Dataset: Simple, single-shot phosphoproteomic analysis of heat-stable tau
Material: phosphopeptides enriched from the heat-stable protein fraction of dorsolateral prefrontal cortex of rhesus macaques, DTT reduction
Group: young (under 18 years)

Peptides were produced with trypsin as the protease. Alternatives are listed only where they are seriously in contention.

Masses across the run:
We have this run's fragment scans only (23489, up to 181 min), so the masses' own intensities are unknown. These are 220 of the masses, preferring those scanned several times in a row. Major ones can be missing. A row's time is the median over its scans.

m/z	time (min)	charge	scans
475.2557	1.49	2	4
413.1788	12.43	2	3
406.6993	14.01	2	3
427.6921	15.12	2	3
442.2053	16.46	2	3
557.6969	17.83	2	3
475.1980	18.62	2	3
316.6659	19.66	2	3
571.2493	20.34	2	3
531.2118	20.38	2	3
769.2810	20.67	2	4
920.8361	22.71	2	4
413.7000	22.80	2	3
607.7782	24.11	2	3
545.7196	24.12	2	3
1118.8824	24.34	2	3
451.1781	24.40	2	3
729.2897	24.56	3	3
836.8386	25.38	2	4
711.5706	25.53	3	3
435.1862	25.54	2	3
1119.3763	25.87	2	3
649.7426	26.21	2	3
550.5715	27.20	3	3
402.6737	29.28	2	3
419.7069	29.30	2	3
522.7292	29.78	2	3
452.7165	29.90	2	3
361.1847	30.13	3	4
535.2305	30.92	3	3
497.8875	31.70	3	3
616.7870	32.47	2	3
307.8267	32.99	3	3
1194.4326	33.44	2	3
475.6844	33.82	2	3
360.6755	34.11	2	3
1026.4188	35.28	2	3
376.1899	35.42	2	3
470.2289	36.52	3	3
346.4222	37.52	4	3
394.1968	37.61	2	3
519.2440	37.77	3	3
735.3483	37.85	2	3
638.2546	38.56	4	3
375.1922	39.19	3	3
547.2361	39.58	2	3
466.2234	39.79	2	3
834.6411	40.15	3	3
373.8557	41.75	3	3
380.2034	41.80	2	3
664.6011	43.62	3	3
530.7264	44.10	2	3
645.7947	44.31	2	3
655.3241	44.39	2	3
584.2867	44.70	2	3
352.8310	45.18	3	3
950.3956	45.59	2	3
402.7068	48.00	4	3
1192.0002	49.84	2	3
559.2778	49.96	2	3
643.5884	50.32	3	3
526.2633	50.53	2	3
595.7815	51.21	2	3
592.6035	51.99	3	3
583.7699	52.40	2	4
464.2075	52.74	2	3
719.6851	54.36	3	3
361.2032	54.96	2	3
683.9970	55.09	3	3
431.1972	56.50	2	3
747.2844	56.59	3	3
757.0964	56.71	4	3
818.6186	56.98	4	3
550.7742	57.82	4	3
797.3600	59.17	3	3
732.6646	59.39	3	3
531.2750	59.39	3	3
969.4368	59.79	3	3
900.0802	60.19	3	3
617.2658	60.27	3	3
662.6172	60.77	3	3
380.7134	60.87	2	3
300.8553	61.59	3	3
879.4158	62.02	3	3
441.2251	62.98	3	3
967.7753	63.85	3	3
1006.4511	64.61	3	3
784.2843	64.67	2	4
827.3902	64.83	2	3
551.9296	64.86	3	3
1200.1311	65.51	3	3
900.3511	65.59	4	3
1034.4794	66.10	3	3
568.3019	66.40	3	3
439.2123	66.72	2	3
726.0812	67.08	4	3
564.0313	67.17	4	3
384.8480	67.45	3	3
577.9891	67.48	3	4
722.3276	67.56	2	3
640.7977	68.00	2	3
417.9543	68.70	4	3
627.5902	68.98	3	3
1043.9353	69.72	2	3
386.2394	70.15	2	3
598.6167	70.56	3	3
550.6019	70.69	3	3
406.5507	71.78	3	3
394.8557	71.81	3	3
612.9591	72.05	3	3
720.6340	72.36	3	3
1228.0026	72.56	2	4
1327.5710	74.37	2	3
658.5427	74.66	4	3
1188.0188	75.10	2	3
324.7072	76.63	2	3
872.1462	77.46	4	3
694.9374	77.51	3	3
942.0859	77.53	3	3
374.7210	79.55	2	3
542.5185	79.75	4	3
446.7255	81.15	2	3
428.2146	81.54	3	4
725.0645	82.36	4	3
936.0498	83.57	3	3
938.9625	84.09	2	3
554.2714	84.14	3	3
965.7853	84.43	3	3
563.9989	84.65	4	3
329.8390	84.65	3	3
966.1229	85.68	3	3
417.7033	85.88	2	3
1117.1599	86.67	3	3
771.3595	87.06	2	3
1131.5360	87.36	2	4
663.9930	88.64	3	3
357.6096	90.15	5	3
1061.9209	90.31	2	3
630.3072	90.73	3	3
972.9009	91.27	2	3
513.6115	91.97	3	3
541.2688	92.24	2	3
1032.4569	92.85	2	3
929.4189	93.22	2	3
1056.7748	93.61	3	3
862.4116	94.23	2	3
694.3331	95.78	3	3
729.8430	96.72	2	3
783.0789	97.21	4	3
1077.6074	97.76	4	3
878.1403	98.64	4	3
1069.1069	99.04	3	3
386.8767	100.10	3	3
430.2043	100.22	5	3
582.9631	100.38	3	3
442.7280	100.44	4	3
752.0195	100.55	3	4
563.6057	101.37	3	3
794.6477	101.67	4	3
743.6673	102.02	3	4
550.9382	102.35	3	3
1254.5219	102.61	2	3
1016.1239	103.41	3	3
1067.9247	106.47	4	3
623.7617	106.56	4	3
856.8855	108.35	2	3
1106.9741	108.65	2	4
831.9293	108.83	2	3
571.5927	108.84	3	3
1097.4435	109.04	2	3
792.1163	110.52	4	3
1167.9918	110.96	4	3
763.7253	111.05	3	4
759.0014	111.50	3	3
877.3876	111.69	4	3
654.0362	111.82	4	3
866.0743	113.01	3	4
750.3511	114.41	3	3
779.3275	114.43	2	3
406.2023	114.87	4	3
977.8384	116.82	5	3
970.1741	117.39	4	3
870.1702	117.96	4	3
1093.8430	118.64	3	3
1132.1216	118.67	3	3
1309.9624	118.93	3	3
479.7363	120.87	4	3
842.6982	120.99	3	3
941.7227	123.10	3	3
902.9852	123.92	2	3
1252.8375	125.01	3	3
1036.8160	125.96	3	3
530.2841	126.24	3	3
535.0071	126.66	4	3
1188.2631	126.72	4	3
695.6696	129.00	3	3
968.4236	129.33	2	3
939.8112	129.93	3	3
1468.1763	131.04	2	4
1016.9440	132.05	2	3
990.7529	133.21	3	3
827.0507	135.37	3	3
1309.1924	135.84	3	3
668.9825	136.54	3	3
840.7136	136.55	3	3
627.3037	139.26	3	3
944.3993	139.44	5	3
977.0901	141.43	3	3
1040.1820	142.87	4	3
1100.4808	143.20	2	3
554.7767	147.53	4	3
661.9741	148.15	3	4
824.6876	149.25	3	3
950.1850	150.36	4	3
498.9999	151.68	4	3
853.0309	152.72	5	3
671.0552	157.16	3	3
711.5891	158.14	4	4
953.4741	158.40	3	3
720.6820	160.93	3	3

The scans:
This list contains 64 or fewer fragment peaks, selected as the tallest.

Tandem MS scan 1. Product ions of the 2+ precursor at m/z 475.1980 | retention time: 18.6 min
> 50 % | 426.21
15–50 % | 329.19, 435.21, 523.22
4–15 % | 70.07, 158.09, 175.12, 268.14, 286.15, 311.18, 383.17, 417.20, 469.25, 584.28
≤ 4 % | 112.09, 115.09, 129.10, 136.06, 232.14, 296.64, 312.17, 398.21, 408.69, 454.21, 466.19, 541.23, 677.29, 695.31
Potential peptides:
1. [Gln->pyro-Glu]-QRDAS[Phospho]PGR (prob. 99%)
Peak labels: 426.21 parent-H3PO4 2+, 329.19 y3, 523.22 b5-H3PO4, 175.12 y1, 383.17 b3, 469.25 y5-H3PO4, 70.07 immonium P, 584.28 y6-H3PO4, 311.18 y3-H2O, 268.14 b2, 158.09 y1-NH3, 112.09 immonium R-NH3, 398.21 y4-H3PO4, 232.14 y2, 454.21 b4, 312.17 y3-NH3, 466.19 parent-H2O 2+

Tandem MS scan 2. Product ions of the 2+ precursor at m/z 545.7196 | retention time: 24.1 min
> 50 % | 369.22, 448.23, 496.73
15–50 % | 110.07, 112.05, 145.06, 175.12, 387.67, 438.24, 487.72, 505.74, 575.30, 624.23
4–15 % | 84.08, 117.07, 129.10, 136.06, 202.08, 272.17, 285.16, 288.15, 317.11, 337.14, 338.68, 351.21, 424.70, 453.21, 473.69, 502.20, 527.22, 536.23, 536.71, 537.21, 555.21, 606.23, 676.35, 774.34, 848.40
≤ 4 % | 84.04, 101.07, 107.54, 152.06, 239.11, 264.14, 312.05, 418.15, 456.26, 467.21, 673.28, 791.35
Potential peptides:
1. SGGDTHS[Phospho]PPR (prob. 99%)
Peak labels: 369.22 y3, 496.73 parent-H3PO4 2+, 624.23 b7-H3PO4, 175.12 y1, 575.30 y5-H3PO4, 438.24 y4-H3PO4, 110.07 immonium H, 387.67 y6 2+, 145.06 b2, 288.15 y5-H3PO4 2+, 337.14 y5 2+, 338.68 y6-H3PO4 2+, 676.35 y6-H3PO4, 424.70 y8-H3PO4 2+, 537.21 parent-NH3 2+, 317.11 b4, 202.08 b3, 272.17 y2, 453.21 y9-H3PO4 2+, 536.23 y4, 848.40 y8-H3PO4, 473.69 y8 2+, 117.07 a2, 536.71 parent-H2O 2+, 502.20 y9 2+, 351.21 y3-H2O, 673.28 y5, 239.11 internal TH, 418.15 b5

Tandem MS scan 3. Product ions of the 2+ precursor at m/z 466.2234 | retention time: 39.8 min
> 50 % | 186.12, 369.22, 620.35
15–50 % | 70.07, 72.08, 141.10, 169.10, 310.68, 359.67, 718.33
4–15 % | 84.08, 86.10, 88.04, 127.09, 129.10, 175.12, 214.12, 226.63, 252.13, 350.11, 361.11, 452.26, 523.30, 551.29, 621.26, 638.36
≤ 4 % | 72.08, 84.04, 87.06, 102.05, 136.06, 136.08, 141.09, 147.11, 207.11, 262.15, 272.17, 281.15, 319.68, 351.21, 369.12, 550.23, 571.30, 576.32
Potential peptides:
1. NVPAT[Phospho]PPR (prob. 99%)
Peak labels: 186.12 a2, 369.22 y3, 620.35 y6-H3PO4, 359.67 y6 2+, 72.08 immonium V, 70.07 immonium P, 169.10 internal PA, 310.68 y6-H3PO4 2+, 141.10 internal PA-CO, 718.33 y6, 214.12 b2, 523.30 y5-H3PO4, 350.11 internal PAT[Phospho], 452.26 y4-H3PO4, 175.12 y1, 226.63 y4-H3PO4 2+, 262.15 y5-H3PO4 2+, 87.06 a1, 351.21 y3-H2O, 272.17 y2, 550.23 y4

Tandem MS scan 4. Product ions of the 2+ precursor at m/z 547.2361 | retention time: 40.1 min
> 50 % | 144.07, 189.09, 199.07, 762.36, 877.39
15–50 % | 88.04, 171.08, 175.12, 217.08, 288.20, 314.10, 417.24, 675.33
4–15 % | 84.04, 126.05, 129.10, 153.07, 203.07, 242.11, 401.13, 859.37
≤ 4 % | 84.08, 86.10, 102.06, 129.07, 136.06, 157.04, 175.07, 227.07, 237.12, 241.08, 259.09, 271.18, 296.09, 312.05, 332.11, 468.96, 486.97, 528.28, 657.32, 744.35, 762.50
Potential peptides:
1. DTDSEEEIR (prob. 99%)
Peak labels: 877.39 y7, 189.09 a2, 762.36 y6, 199.07 b2-H2O, 217.08 b2, 675.33 y5, 288.20 y2, 175.12 y1, 314.10 b3-H2O, 417.24 y3, 88.04 a1, 84.04 immonium E-H2O, 401.13 b4-H2O, 203.07 internal DS, 332.11 b3, 271.18 y2-NH3, 528.28 y4-H2O, 241.08 internal EE-H2O, 744.35 y6-H2O, 657.32 y5-H2O, 175.07 internal DS-CO, 259.09 internal EE, 102.06 immonium E, 86.10 immonium L/I

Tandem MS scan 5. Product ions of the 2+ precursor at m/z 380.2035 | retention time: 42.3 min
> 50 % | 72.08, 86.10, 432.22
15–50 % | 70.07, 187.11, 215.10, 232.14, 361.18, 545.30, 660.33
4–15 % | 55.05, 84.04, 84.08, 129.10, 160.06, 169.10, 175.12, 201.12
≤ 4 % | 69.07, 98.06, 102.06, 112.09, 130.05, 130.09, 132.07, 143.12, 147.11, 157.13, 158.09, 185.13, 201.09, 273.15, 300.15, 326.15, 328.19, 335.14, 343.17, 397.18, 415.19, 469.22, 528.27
Potential peptides:
1. VDIAEGR (prob. 99%)
Peak labels: 72.08 immonium V, 86.10 immonium L/I, 432.22 y4, 545.30 y5, 660.33 y6, 232.14 y2, 215.10 b2, 187.11 a2, 361.18 y3, 175.12 y1, 84.04 immonium E-H2O, 185.13 internal IA, 102.06 immonium E, 158.09 y1-NH3, 157.13 internal IA-CO, 112.09 immonium R-NH3, 415.19 y4-NH3, 273.15 y5 2+, 328.19 b3, 300.15 internal DIA, 343.17 y3-H2O, 201.09 internal AE

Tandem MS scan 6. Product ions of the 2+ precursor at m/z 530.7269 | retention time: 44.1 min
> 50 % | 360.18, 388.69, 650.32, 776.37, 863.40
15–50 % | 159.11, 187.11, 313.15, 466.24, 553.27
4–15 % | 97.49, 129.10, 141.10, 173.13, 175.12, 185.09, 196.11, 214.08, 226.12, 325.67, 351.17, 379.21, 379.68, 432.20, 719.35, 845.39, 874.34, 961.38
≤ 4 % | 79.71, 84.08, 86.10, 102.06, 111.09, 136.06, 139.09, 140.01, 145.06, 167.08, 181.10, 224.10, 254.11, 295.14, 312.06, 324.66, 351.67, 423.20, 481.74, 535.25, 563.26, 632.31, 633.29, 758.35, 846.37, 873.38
Potential peptides:
1. VSGS[Phospho]PSSGFR (prob. 99%)
Peak labels: 650.32 y6, 360.18 y7-H3PO4 2+, 776.37 y8-H3PO4, 863.40 y9-H3PO4, 388.69 y8-H3PO4 2+, 159.11 a2, 187.11 b2, 553.27 y5, 313.15 b4-H3PO4, 466.24 y4, 719.35 y7-H3PO4, 432.20 y9-H3PO4 2+, 325.67 y6 2+, 175.12 y1, 961.38 y9, 379.21 y3, 226.12 b3-H2O, 874.34 y8, 185.09 internal PS, 312.06 internal SGS[Phospho], 632.31 y6-H2O, 167.08 internal PS-H2O, 145.06 internal SG, 633.29 y6-NH3

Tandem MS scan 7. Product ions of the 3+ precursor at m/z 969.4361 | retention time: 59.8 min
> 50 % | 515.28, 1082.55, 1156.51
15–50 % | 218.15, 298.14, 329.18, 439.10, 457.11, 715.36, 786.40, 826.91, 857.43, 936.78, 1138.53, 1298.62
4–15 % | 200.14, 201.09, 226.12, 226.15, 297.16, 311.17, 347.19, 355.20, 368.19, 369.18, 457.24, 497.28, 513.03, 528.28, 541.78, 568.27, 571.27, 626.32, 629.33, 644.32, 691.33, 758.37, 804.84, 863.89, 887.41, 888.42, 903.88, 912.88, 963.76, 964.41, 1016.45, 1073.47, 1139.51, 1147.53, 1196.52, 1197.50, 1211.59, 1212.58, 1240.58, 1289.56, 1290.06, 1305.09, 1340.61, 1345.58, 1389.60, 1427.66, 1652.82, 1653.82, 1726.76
Potential peptides:
1. KAEGAATEEEGT[Phospho]PKESEPQAAAEPAEAK (prob. 99%)
Peak labels: 515.28 y5, 1082.55 y11, 1156.51 b12-H3PO4, 826.91 y16 2+, 218.15 y2, 936.78 parent-H3PO4 3+, 786.40 y8, 715.36 y7, 1298.62 y13, 329.18 b3, 298.14 internal AEP, 857.43 y9, 1427.66 y14, 200.14 b2, 226.15 internal PK, 1016.45 b10, 528.28 b6, 369.18 b4-NH3, 571.27 internal PKESE, 457.24 b5, 912.88 b17 2+, 863.89 b17-H3PO4 2+, 644.32 y6, 1653.82 y16 iso1, 1147.53 b23-H3PO4 2+, 1290.06 y25 2+ iso1, 1196.52 b23 2+, 1652.82 y16, 541.78 y11 2+, 226.12 internal PQ, 963.76 parent-NH3 3+, 887.41 b9, 758.37 b8, 311.17 b3-H2O, 568.27 internal PQAAAE, 1073.47 b11, 347.19 y3, 691.33 b14-H3PO4 2+, 1345.58 y26-NH3 2+, 629.33 b7, 497.28 y5-H2O, 201.09 internal AE, 368.19 b4-H2O, 1726.76 b17-H3PO4, 626.32 y6-H2O, 1389.60 y27 2+, 903.88 b17-H2O 2+, 297.16 internal PQA, 1211.59 y12, 355.20 internal PKE, 804.84 b15 2+, 1240.58 y25-H3PO4 2+, 1289.56 y25 2+, 1305.09 y26-H3PO4 2+, 1340.61 y27-H3PO4 2+

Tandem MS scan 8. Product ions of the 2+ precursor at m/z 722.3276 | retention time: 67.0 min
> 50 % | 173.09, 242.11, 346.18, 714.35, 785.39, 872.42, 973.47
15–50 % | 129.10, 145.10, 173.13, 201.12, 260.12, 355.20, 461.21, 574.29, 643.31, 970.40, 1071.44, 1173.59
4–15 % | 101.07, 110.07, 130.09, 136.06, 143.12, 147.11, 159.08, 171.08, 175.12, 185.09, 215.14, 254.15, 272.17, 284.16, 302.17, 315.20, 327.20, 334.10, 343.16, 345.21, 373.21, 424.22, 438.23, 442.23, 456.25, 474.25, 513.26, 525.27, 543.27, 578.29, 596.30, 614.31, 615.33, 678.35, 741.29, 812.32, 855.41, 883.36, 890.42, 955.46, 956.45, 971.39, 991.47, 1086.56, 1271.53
Potential peptides:
1. TASLTSAAS[Phospho]IDGNR (prob. 99%)
Peak labels: 872.42 y9-H3PO4, 973.47 y10-H3PO4, 242.11 b3-H2O, 714.35 y7-H3PO4, 346.18 y3, 173.09 b2, 785.39 y8-H3PO4, 260.12 b3, 145.10 a2, 461.21 y4, 173.13 internal SL-CO, 355.20 b4-H2O, 643.31 y6-H3PO4, 970.40 y9, 1071.44 y10, 1173.59 y12-H3PO4, 574.29 y5, 201.12 internal SL, 302.17 internal SLT, 284.16 internal SLT-H2O, 175.12 y1, 1086.56 y11-H3PO4, 741.29 y6, 883.36 y8, 373.21 b4, 456.25 b5-H2O, 474.25 b5, 345.21 a4, 159.08 internal AS, 614.31 b7-H2O, 543.27 b6-H2O, 812.32 y7, 215.14 internal LT

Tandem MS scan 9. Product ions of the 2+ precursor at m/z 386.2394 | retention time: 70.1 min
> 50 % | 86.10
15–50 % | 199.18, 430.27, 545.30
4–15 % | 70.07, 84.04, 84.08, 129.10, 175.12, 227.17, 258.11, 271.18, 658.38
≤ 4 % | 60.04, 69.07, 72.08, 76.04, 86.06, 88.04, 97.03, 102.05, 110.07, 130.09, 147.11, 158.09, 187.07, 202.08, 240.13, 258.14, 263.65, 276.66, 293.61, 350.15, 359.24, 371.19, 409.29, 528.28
Potential peptides:
1. IIDAALR (prob. 98%)
Peak labels: 86.10 immonium L/I, 545.30 y5, 199.18 a2, 430.27 y4, 658.38 y6, 175.12 y1, 258.11 internal DAA, 227.17 b2, 271.18 y2-NH3, 359.24 y3, 187.07 internal DA, 371.19 internal IDAA, 528.28 y5-NH3, 158.09 y1-NH3, 88.04 immonium D

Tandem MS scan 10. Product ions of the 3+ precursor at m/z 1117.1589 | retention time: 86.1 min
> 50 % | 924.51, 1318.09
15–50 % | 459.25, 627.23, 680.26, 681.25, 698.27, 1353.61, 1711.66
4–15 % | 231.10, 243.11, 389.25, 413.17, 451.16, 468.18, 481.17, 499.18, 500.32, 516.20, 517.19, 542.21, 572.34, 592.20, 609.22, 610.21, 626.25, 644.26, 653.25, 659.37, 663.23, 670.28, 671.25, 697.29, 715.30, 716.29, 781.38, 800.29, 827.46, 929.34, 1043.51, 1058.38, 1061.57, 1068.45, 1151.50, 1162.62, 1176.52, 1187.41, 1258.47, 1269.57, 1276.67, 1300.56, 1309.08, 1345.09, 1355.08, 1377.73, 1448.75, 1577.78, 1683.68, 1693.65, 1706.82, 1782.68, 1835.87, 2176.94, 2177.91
Potential peptides:
1. TEGNNQAPGEEEEEEEEATNTHPPASLPSQK (prob. 99%)
Peak labels: 924.51 y9, 1318.09 y24 2+, 459.25 y4, 698.27 b7-NH3, 1353.61 y25 2+, 627.23 b6-NH3, 715.30 b7, 1309.08 y24-H2O 2+, 697.29 b7-H2O, 231.10 b2, 1448.75 y14, 499.18 b5-NH3, 516.20 b5, 671.25 internal PGEEEE, 827.46 y8, 1061.57 y10, 1377.73 y13, 1276.67 y12, 1269.57 y23 2+, 413.17 internal PGEE, 644.26 b6, 572.34 y5, 659.37 y6, 1706.82 y16, 243.11 internal NQ, 626.25 b6-H2O, 1577.78 y15, 1835.87 y17, 1176.52 y21 2+, 1162.62 y11, 1345.09 y25-NH3 2+

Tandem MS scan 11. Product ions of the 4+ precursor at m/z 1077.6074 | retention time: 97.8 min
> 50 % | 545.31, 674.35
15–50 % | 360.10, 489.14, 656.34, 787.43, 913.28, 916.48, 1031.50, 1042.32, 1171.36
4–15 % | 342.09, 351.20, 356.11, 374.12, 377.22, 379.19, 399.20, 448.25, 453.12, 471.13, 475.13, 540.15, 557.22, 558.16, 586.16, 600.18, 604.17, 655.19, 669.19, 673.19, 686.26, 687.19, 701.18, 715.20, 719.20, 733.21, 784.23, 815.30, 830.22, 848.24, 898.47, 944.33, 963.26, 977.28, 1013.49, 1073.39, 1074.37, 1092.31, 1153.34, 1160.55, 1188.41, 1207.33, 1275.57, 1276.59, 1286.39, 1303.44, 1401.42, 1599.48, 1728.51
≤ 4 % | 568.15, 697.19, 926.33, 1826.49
Potential peptides:
1. KEDS[Phospho]DEEEEDDS[Phospho]EEDDEDDEDEDEDEDEIEPAVMK (prob. 99%)
Peak labels: 545.31 y5, 674.35 y6, 787.43 y7, 1031.50 y9, 656.34 y6-H2O, 913.28 b7, 360.10 internal EDD, 1171.36 b9, 1042.32 b8, 916.48 y8, 489.14 internal EEDD, 815.30 b7-H3PO4, 784.23 b6, 377.22 y3, 1286.39 b10, 1073.39 b9-H3PO4, 342.09 internal EDD-H2O, 1275.57 y11, 356.11 internal DEE-H2O, 1401.42 b11, 686.26 b6-H3PO4, 655.19 b5, 1160.55 y10, 557.22 b5-H3PO4, 374.12 internal DEE, 448.25 y4, 1599.48 b13-H3PO4, 399.20 internal PAVM, 1188.41 b10-H3PO4, 1303.44 b11-H3PO4, 475.13 internal DDED, 1728.51 b14-H3PO4, 898.47 y8-H2O, 1013.49 y9-H2O, 1826.49 b14

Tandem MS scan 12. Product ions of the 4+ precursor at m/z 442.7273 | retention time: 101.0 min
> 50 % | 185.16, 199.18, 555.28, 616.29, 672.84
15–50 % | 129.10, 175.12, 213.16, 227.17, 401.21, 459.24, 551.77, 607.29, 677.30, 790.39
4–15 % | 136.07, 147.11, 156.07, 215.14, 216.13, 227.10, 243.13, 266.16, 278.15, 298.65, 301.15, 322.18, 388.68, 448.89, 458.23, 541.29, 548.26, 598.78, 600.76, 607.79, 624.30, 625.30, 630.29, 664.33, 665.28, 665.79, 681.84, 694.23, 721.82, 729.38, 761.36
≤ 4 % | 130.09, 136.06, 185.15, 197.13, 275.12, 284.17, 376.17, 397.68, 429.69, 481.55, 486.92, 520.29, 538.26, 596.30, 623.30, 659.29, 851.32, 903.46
Potential peptides:
1. VLLLEANRHS[Phospho]PGPER (prob. 99%)
Peak labels: 199.18 internal LL-CO, 616.29 y11-H3PO4 2+, 185.16 a2, 555.28 y5, 672.84 y12-H3PO4 2+, 551.77 y10-H3PO4 2+, 227.17 internal LL, 175.12 y1, 213.16 b2, 401.21 y3, 721.82 y12 2+, 729.38 y13-H3PO4 2+, 215.14 internal LE-CO, 458.23 y4, 624.30 y6-H3PO4, 278.15 y5 2+, 761.36 y7-H3PO4, 243.13 internal LE, 600.76 y10 2+, 227.10 internal PE, 538.26 y5-NH3, 481.55 y12 3+

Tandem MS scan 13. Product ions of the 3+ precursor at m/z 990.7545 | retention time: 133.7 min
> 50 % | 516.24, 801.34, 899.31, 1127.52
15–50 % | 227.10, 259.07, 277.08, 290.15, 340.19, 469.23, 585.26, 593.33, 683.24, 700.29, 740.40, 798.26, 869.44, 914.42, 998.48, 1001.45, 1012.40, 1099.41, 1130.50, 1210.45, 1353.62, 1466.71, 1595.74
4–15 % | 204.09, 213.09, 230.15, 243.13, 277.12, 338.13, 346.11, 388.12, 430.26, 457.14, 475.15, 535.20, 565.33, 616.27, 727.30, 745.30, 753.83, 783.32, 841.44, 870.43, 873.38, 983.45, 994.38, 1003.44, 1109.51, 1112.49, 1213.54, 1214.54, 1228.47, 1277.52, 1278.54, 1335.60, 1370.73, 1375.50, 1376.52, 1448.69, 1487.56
Potential peptides:
1. KTSLYFEEEPELEM[Oxidation]ESLTDS[Phospho]PEDR (prob. 99%)
Peak labels: 516.24 y4, 1127.52 b9, 801.34 y7-H3PO4, 899.31 y7, 700.29 y6-H3PO4, 1353.62 b11, 1001.45 y9-H3PO4, 227.10 internal EP, 914.42 y8-H3PO4, 585.26 y5-H3PO4, 998.48 b8, 277.08 internal EM[Oxidation], 683.24 y5, 290.15 y2, 1012.40 y8, 1595.74 b13, 1466.71 b12, 1130.50 y10-H3PO4, 798.26 y6, 593.33 b5, 740.40 b6, 469.23 internal EPEL, 869.44 b7, 1210.45 y10-H2O, 340.19 internal PEL, 1109.51 b9-H2O, 745.30 internal PELEM[Oxidation]E, 1375.50 y11, 1277.52 y11-H3PO4, 1228.47 y10, 873.38 y15-H3PO4 2+, 430.26 b4, 994.38 y8-H2O, 616.27 internal PELEM[Oxidation], 1335.60 b11-H2O, 535.20 internal FEEE, 1448.69 b12-H2O, 277.12 internal FE, 1278.54 y21-H3PO4 2+, 565.33 a5, 243.13 internal EL, 230.15 b2

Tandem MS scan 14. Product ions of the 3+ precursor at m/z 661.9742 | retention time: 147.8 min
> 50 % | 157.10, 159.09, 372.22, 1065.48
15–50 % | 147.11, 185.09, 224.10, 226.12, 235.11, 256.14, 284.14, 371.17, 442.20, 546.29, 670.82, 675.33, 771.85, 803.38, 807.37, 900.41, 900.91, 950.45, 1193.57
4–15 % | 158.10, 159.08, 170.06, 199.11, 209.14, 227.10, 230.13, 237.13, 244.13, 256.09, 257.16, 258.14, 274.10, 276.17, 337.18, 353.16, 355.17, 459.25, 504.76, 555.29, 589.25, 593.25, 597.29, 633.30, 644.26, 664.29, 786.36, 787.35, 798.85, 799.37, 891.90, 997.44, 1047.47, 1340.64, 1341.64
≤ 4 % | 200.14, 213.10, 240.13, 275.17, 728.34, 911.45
Potential peptides:
1. SPWASDFKDFQESSPQK (prob. 99%)
Peak labels: 159.09 immonium W, 372.22 y3, 157.10 a2, 1065.48 y9, 185.09 b2, 226.12 internal PQ, 675.33 y6, 807.37 y14 2+, 371.17 b3, 950.45 y8, 546.29 y5, 900.91 y15 2+ iso1, 147.11 y1, 771.85 y13 2+, 284.14 internal PW, 900.41 y15 2+, 803.38 y7, 670.82 y11 2+, 256.14 internal PW-CO, 442.20 b4, 1193.57 y10, 459.25 y4, 230.13 y4 2+, 276.17 internal FK, 353.16 b3-H2O, 258.14 y2-NH3, 597.29 y10 2+, 786.36 y7-NH3, 1047.47 y9-H2O, 644.26 b6, 244.13 internal KD, 355.17 internal PWA, 274.10 internal ASD, 891.90 y15-NH3 2+, 798.85 y14-NH3 2+, 256.09 internal ASD-H2O, 158.10 a2 iso1, 1341.64 y11 iso1, 257.16 y2-H2O, 1340.64 y11, 275.17 y2, 728.34 y12 2+

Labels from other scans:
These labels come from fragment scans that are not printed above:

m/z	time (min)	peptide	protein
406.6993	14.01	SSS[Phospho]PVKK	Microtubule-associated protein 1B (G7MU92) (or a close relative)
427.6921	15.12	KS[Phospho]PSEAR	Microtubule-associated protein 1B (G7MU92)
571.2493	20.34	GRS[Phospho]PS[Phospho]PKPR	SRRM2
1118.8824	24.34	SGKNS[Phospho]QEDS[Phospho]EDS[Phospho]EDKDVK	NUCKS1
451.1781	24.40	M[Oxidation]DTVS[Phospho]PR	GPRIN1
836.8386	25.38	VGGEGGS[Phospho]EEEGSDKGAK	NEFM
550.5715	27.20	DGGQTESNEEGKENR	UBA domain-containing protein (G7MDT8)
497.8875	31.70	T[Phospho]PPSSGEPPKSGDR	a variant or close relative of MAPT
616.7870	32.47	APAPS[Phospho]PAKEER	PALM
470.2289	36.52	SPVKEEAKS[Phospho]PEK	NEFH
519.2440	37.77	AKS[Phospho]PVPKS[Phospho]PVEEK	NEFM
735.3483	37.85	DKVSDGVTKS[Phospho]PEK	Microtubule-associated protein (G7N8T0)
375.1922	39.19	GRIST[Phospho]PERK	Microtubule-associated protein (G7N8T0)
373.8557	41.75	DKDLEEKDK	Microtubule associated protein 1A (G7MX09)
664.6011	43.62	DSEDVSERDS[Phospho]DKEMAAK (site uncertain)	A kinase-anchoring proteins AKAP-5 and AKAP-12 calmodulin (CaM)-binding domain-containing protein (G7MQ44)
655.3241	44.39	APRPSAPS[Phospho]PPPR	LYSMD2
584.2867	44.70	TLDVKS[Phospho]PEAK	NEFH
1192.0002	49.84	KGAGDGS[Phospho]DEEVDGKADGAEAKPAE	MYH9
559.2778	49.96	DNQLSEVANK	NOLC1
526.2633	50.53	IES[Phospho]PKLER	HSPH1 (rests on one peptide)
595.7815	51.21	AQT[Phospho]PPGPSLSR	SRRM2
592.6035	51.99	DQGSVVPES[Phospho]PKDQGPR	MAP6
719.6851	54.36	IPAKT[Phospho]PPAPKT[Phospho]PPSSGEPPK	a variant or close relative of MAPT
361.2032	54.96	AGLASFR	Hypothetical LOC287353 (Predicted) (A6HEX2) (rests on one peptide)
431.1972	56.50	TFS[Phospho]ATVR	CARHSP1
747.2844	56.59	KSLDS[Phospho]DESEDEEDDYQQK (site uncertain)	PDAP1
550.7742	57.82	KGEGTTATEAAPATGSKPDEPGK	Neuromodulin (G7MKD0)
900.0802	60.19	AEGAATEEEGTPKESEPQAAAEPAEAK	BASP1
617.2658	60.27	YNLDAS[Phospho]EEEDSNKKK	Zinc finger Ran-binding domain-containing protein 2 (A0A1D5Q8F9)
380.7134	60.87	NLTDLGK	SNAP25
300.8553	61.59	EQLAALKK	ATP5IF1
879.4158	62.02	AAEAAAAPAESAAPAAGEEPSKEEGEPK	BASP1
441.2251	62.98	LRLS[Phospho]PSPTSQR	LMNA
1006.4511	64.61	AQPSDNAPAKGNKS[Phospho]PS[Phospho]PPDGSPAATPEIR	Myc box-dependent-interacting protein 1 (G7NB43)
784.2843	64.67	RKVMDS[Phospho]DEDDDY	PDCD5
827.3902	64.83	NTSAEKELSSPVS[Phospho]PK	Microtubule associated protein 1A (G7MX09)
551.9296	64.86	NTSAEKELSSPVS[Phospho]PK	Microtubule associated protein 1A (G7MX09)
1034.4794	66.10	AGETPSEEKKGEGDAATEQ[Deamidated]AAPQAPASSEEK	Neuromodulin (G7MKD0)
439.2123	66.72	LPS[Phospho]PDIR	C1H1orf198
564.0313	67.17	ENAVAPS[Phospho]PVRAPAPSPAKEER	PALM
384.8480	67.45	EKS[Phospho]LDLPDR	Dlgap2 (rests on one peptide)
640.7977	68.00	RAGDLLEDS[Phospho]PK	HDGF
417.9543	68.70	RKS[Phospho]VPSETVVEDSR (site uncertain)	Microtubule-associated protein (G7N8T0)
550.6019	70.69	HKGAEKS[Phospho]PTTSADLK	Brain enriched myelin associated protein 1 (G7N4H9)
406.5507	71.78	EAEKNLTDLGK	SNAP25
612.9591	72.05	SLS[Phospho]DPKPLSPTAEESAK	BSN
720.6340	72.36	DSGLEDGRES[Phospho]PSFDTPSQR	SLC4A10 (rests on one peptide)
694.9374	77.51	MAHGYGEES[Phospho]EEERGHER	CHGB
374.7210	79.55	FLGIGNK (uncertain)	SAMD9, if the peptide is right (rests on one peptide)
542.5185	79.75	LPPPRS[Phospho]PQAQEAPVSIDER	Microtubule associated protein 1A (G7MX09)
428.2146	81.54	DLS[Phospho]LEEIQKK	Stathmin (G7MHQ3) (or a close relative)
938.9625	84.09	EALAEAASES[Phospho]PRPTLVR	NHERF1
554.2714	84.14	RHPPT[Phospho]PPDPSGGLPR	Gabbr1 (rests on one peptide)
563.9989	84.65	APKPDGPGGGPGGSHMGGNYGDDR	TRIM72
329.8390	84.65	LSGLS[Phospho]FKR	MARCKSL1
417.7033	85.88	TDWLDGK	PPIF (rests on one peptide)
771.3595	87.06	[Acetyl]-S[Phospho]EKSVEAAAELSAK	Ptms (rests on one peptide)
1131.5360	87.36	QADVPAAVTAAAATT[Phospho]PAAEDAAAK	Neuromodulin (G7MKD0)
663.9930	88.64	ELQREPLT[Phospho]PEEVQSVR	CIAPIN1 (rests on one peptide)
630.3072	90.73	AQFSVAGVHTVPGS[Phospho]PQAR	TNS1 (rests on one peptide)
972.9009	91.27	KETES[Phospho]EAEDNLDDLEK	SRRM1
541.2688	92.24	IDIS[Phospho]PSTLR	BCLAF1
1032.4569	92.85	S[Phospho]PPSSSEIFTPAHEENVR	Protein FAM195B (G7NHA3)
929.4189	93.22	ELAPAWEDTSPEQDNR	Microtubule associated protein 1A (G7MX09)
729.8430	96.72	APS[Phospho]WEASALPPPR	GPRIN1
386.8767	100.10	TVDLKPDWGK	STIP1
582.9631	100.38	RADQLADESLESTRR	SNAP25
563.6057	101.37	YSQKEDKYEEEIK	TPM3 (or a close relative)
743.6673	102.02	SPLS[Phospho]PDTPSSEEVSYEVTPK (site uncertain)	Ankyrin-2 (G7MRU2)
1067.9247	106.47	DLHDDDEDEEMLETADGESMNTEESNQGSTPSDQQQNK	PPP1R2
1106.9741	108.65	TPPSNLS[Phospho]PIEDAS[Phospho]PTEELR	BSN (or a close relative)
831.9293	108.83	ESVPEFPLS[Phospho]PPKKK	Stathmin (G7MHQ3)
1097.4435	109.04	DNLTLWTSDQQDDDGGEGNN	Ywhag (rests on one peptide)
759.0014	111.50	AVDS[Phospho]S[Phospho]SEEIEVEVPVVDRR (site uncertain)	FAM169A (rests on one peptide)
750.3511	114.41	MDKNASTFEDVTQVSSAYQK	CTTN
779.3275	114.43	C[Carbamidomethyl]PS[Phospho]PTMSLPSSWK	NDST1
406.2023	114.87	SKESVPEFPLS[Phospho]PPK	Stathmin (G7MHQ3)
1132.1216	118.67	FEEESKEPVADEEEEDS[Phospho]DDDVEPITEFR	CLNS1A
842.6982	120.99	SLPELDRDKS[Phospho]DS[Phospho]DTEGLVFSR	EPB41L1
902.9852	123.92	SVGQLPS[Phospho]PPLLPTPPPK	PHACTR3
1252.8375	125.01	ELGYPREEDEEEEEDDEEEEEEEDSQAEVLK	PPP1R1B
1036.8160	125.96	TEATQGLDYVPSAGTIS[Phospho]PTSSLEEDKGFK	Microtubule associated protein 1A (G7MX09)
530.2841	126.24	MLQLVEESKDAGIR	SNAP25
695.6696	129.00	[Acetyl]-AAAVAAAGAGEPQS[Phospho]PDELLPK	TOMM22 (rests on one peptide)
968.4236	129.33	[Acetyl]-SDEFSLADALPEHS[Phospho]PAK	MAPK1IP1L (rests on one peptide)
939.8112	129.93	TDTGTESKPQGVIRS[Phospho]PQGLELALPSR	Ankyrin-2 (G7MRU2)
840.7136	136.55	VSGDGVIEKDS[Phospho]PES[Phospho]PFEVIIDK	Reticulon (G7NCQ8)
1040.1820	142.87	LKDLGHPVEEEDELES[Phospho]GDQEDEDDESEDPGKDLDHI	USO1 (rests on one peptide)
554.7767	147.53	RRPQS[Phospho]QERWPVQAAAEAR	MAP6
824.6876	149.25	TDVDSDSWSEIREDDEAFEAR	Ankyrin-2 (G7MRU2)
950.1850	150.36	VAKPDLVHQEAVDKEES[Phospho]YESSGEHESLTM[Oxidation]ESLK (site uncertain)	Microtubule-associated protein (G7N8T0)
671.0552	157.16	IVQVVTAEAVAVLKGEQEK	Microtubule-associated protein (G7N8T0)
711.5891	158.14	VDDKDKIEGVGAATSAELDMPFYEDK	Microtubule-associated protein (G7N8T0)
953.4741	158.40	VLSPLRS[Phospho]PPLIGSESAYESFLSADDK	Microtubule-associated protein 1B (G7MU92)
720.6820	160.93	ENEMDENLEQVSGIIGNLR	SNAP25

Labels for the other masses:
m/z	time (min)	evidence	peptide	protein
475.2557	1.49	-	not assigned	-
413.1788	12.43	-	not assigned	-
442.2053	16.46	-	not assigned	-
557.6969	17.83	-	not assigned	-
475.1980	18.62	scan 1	[Gln->pyro-Glu]-QRDAS[Phospho]PGR	SYN1
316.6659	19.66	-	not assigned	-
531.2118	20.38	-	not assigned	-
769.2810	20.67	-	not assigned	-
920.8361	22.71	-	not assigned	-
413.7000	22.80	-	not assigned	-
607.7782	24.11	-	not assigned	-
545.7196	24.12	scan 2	SGGDTHS[Phospho]PPR	SRGAP3
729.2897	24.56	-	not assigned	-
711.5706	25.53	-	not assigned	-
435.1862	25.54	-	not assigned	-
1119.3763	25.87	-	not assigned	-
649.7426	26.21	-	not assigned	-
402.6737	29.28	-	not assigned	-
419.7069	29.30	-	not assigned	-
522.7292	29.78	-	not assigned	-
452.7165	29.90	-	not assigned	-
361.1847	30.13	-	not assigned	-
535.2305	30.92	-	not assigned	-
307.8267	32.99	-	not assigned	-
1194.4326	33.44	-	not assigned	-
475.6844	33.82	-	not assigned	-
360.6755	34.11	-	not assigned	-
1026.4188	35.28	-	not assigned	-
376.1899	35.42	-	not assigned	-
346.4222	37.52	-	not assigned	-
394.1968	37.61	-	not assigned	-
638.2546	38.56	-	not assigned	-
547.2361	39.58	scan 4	DTDSEEEIR	Calm1 (or a close relative)
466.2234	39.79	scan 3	NVPAT[Phospho]PPR	SGIP1
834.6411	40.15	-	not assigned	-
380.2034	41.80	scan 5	VDIAEGR	EIF4H
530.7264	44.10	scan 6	VSGS[Phospho]PSSGFR	NEFM
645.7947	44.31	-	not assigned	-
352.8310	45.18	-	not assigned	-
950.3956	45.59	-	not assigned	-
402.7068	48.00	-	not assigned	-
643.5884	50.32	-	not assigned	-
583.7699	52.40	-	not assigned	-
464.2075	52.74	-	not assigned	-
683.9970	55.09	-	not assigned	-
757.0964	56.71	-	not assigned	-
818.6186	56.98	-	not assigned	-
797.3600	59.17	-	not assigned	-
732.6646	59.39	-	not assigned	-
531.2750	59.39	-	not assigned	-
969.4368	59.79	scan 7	KAEGAATEEEGT[Phospho]PKESEPQAAAEPAEAK	BASP1
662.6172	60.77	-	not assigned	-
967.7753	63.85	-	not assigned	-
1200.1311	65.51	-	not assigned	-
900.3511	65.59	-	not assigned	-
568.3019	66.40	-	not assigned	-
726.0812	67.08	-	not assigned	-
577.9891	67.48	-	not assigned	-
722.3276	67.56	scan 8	TASLTSAAS[Phospho]IDGNR	NDRG2
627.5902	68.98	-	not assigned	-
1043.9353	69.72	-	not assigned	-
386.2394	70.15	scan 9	IIDAALR	COX5A
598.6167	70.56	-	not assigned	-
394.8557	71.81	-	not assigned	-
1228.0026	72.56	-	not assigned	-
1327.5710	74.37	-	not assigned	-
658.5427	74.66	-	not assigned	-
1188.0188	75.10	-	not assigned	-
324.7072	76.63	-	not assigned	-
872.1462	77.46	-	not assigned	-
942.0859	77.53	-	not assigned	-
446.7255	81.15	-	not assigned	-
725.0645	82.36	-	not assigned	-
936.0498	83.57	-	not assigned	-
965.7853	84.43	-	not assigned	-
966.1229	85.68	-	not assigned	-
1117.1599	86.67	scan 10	TEGNNQAPGEEEEEEEEATNTHPPASLPSQK	CHGA
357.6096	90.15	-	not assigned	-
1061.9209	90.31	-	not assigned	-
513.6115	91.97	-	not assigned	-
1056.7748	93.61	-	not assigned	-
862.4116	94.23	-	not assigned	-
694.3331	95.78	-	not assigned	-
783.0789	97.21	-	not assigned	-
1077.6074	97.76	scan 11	KEDS[Phospho]DEEEEDDS[Phospho]EEDDEDDEDEDEDEDEIEPAVMK	NCL
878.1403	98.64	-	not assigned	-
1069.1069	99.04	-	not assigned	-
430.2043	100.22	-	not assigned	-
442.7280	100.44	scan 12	VLLLEANRHS[Phospho]PGPER	CLIP2
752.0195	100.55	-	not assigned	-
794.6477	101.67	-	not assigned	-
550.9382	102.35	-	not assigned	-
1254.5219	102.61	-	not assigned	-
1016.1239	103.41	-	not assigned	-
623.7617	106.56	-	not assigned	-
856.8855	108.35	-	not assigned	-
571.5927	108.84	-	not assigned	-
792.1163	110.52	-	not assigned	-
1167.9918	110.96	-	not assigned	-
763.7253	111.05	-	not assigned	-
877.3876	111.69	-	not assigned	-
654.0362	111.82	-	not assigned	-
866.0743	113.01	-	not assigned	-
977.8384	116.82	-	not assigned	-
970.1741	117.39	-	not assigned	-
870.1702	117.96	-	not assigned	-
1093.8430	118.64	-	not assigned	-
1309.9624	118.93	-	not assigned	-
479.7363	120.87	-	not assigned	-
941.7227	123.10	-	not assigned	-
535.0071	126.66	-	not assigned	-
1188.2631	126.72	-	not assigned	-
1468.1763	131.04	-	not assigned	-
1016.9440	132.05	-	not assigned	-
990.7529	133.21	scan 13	KTSLYFEEEPELEM[Oxidation]ESLTDS[Phospho]PEDR	PCLO
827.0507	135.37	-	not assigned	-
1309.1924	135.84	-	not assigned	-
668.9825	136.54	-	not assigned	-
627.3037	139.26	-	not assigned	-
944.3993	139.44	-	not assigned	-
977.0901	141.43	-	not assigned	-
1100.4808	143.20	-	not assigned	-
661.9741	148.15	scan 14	SPWASDFKDFQESSPQK	Microtubule associated protein 1A (G7MX09)
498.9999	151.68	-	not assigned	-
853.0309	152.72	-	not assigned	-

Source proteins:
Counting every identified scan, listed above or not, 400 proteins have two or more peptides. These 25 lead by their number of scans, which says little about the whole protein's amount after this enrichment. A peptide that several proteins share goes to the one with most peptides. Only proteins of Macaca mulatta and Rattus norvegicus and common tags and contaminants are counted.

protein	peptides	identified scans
Microtubule-associated protein (EGK_04746, G7N8T0)	89	712
Microtubule associated protein 1A (EGK_17426, G7MX09)	71	669
Microtubule-associated protein 1B (EGK_16567, G7MU92)	79	666
Microtubule-associated protein tau (MAPT, P57786)	42	442
Neuromodulin (EGK_11312, G7MKD0)	32	383
Stathmin (EGK_00403, G7MHQ3)	25	383
Neurofilament medium polypeptide (NEFM, F6XT64)	42	308
Bassoon presynaptic cytomatrix protein (BSN, F7G7A7)	39	276
Ankyrin-2 (EGK_16033, G7MRU2)	54	253
Calmodulin-1 (Calm1, P0DP29, Rattus norvegicus)	18	234
Nuclear casein kinase and cyclin dependent kinase substrate 1 (NUCKS1, A0A5F7ZFR6)	20	210
Dematin (DMTN, I0FPW9)	21	170
Neurofilament heavy polypeptide (NEFH, A0A5F7ZGF5)	28	123
A kinase-anchoring proteins AKAP-5 and AKAP-12 calmodulin (CaM)-binding domain-containing protein (EGK_15252, G7MQ44)	17	119
Serine/arginine repetitive matrix 2 (SRRM2, A0A1D5RIX1)	42	110
Elongation factor 1-beta (EEF1B2, I0FGN5)	4	107
SH3-containing GRB2-like protein 3-interacting protein 1 (SGIP1, F7HM60)	18	92
Myc box-dependent-interacting protein 1 (EGK_05768, G7NB43)	6	89
Brain abundant membrane attached signal protein 1 (BASP1, H9ERL9)	14	88
Src substrate cortactin (CTTN, A0A1D5RDP4)	11	88
Synaptosomal-associated protein 25 (SNAP25, P60877)	17	86
Creatine kinase B-type (CKB, A0A1D5RHN0)	9	85
Alpha-synuclein (SNCA, P61143)	10	83
Superoxide dismutase [Cu-Zn] (SOD1, Q8HXQ0)	12	81
Transcription elongation factor A like 6 (TCEAL6, F6V1R2)	8	77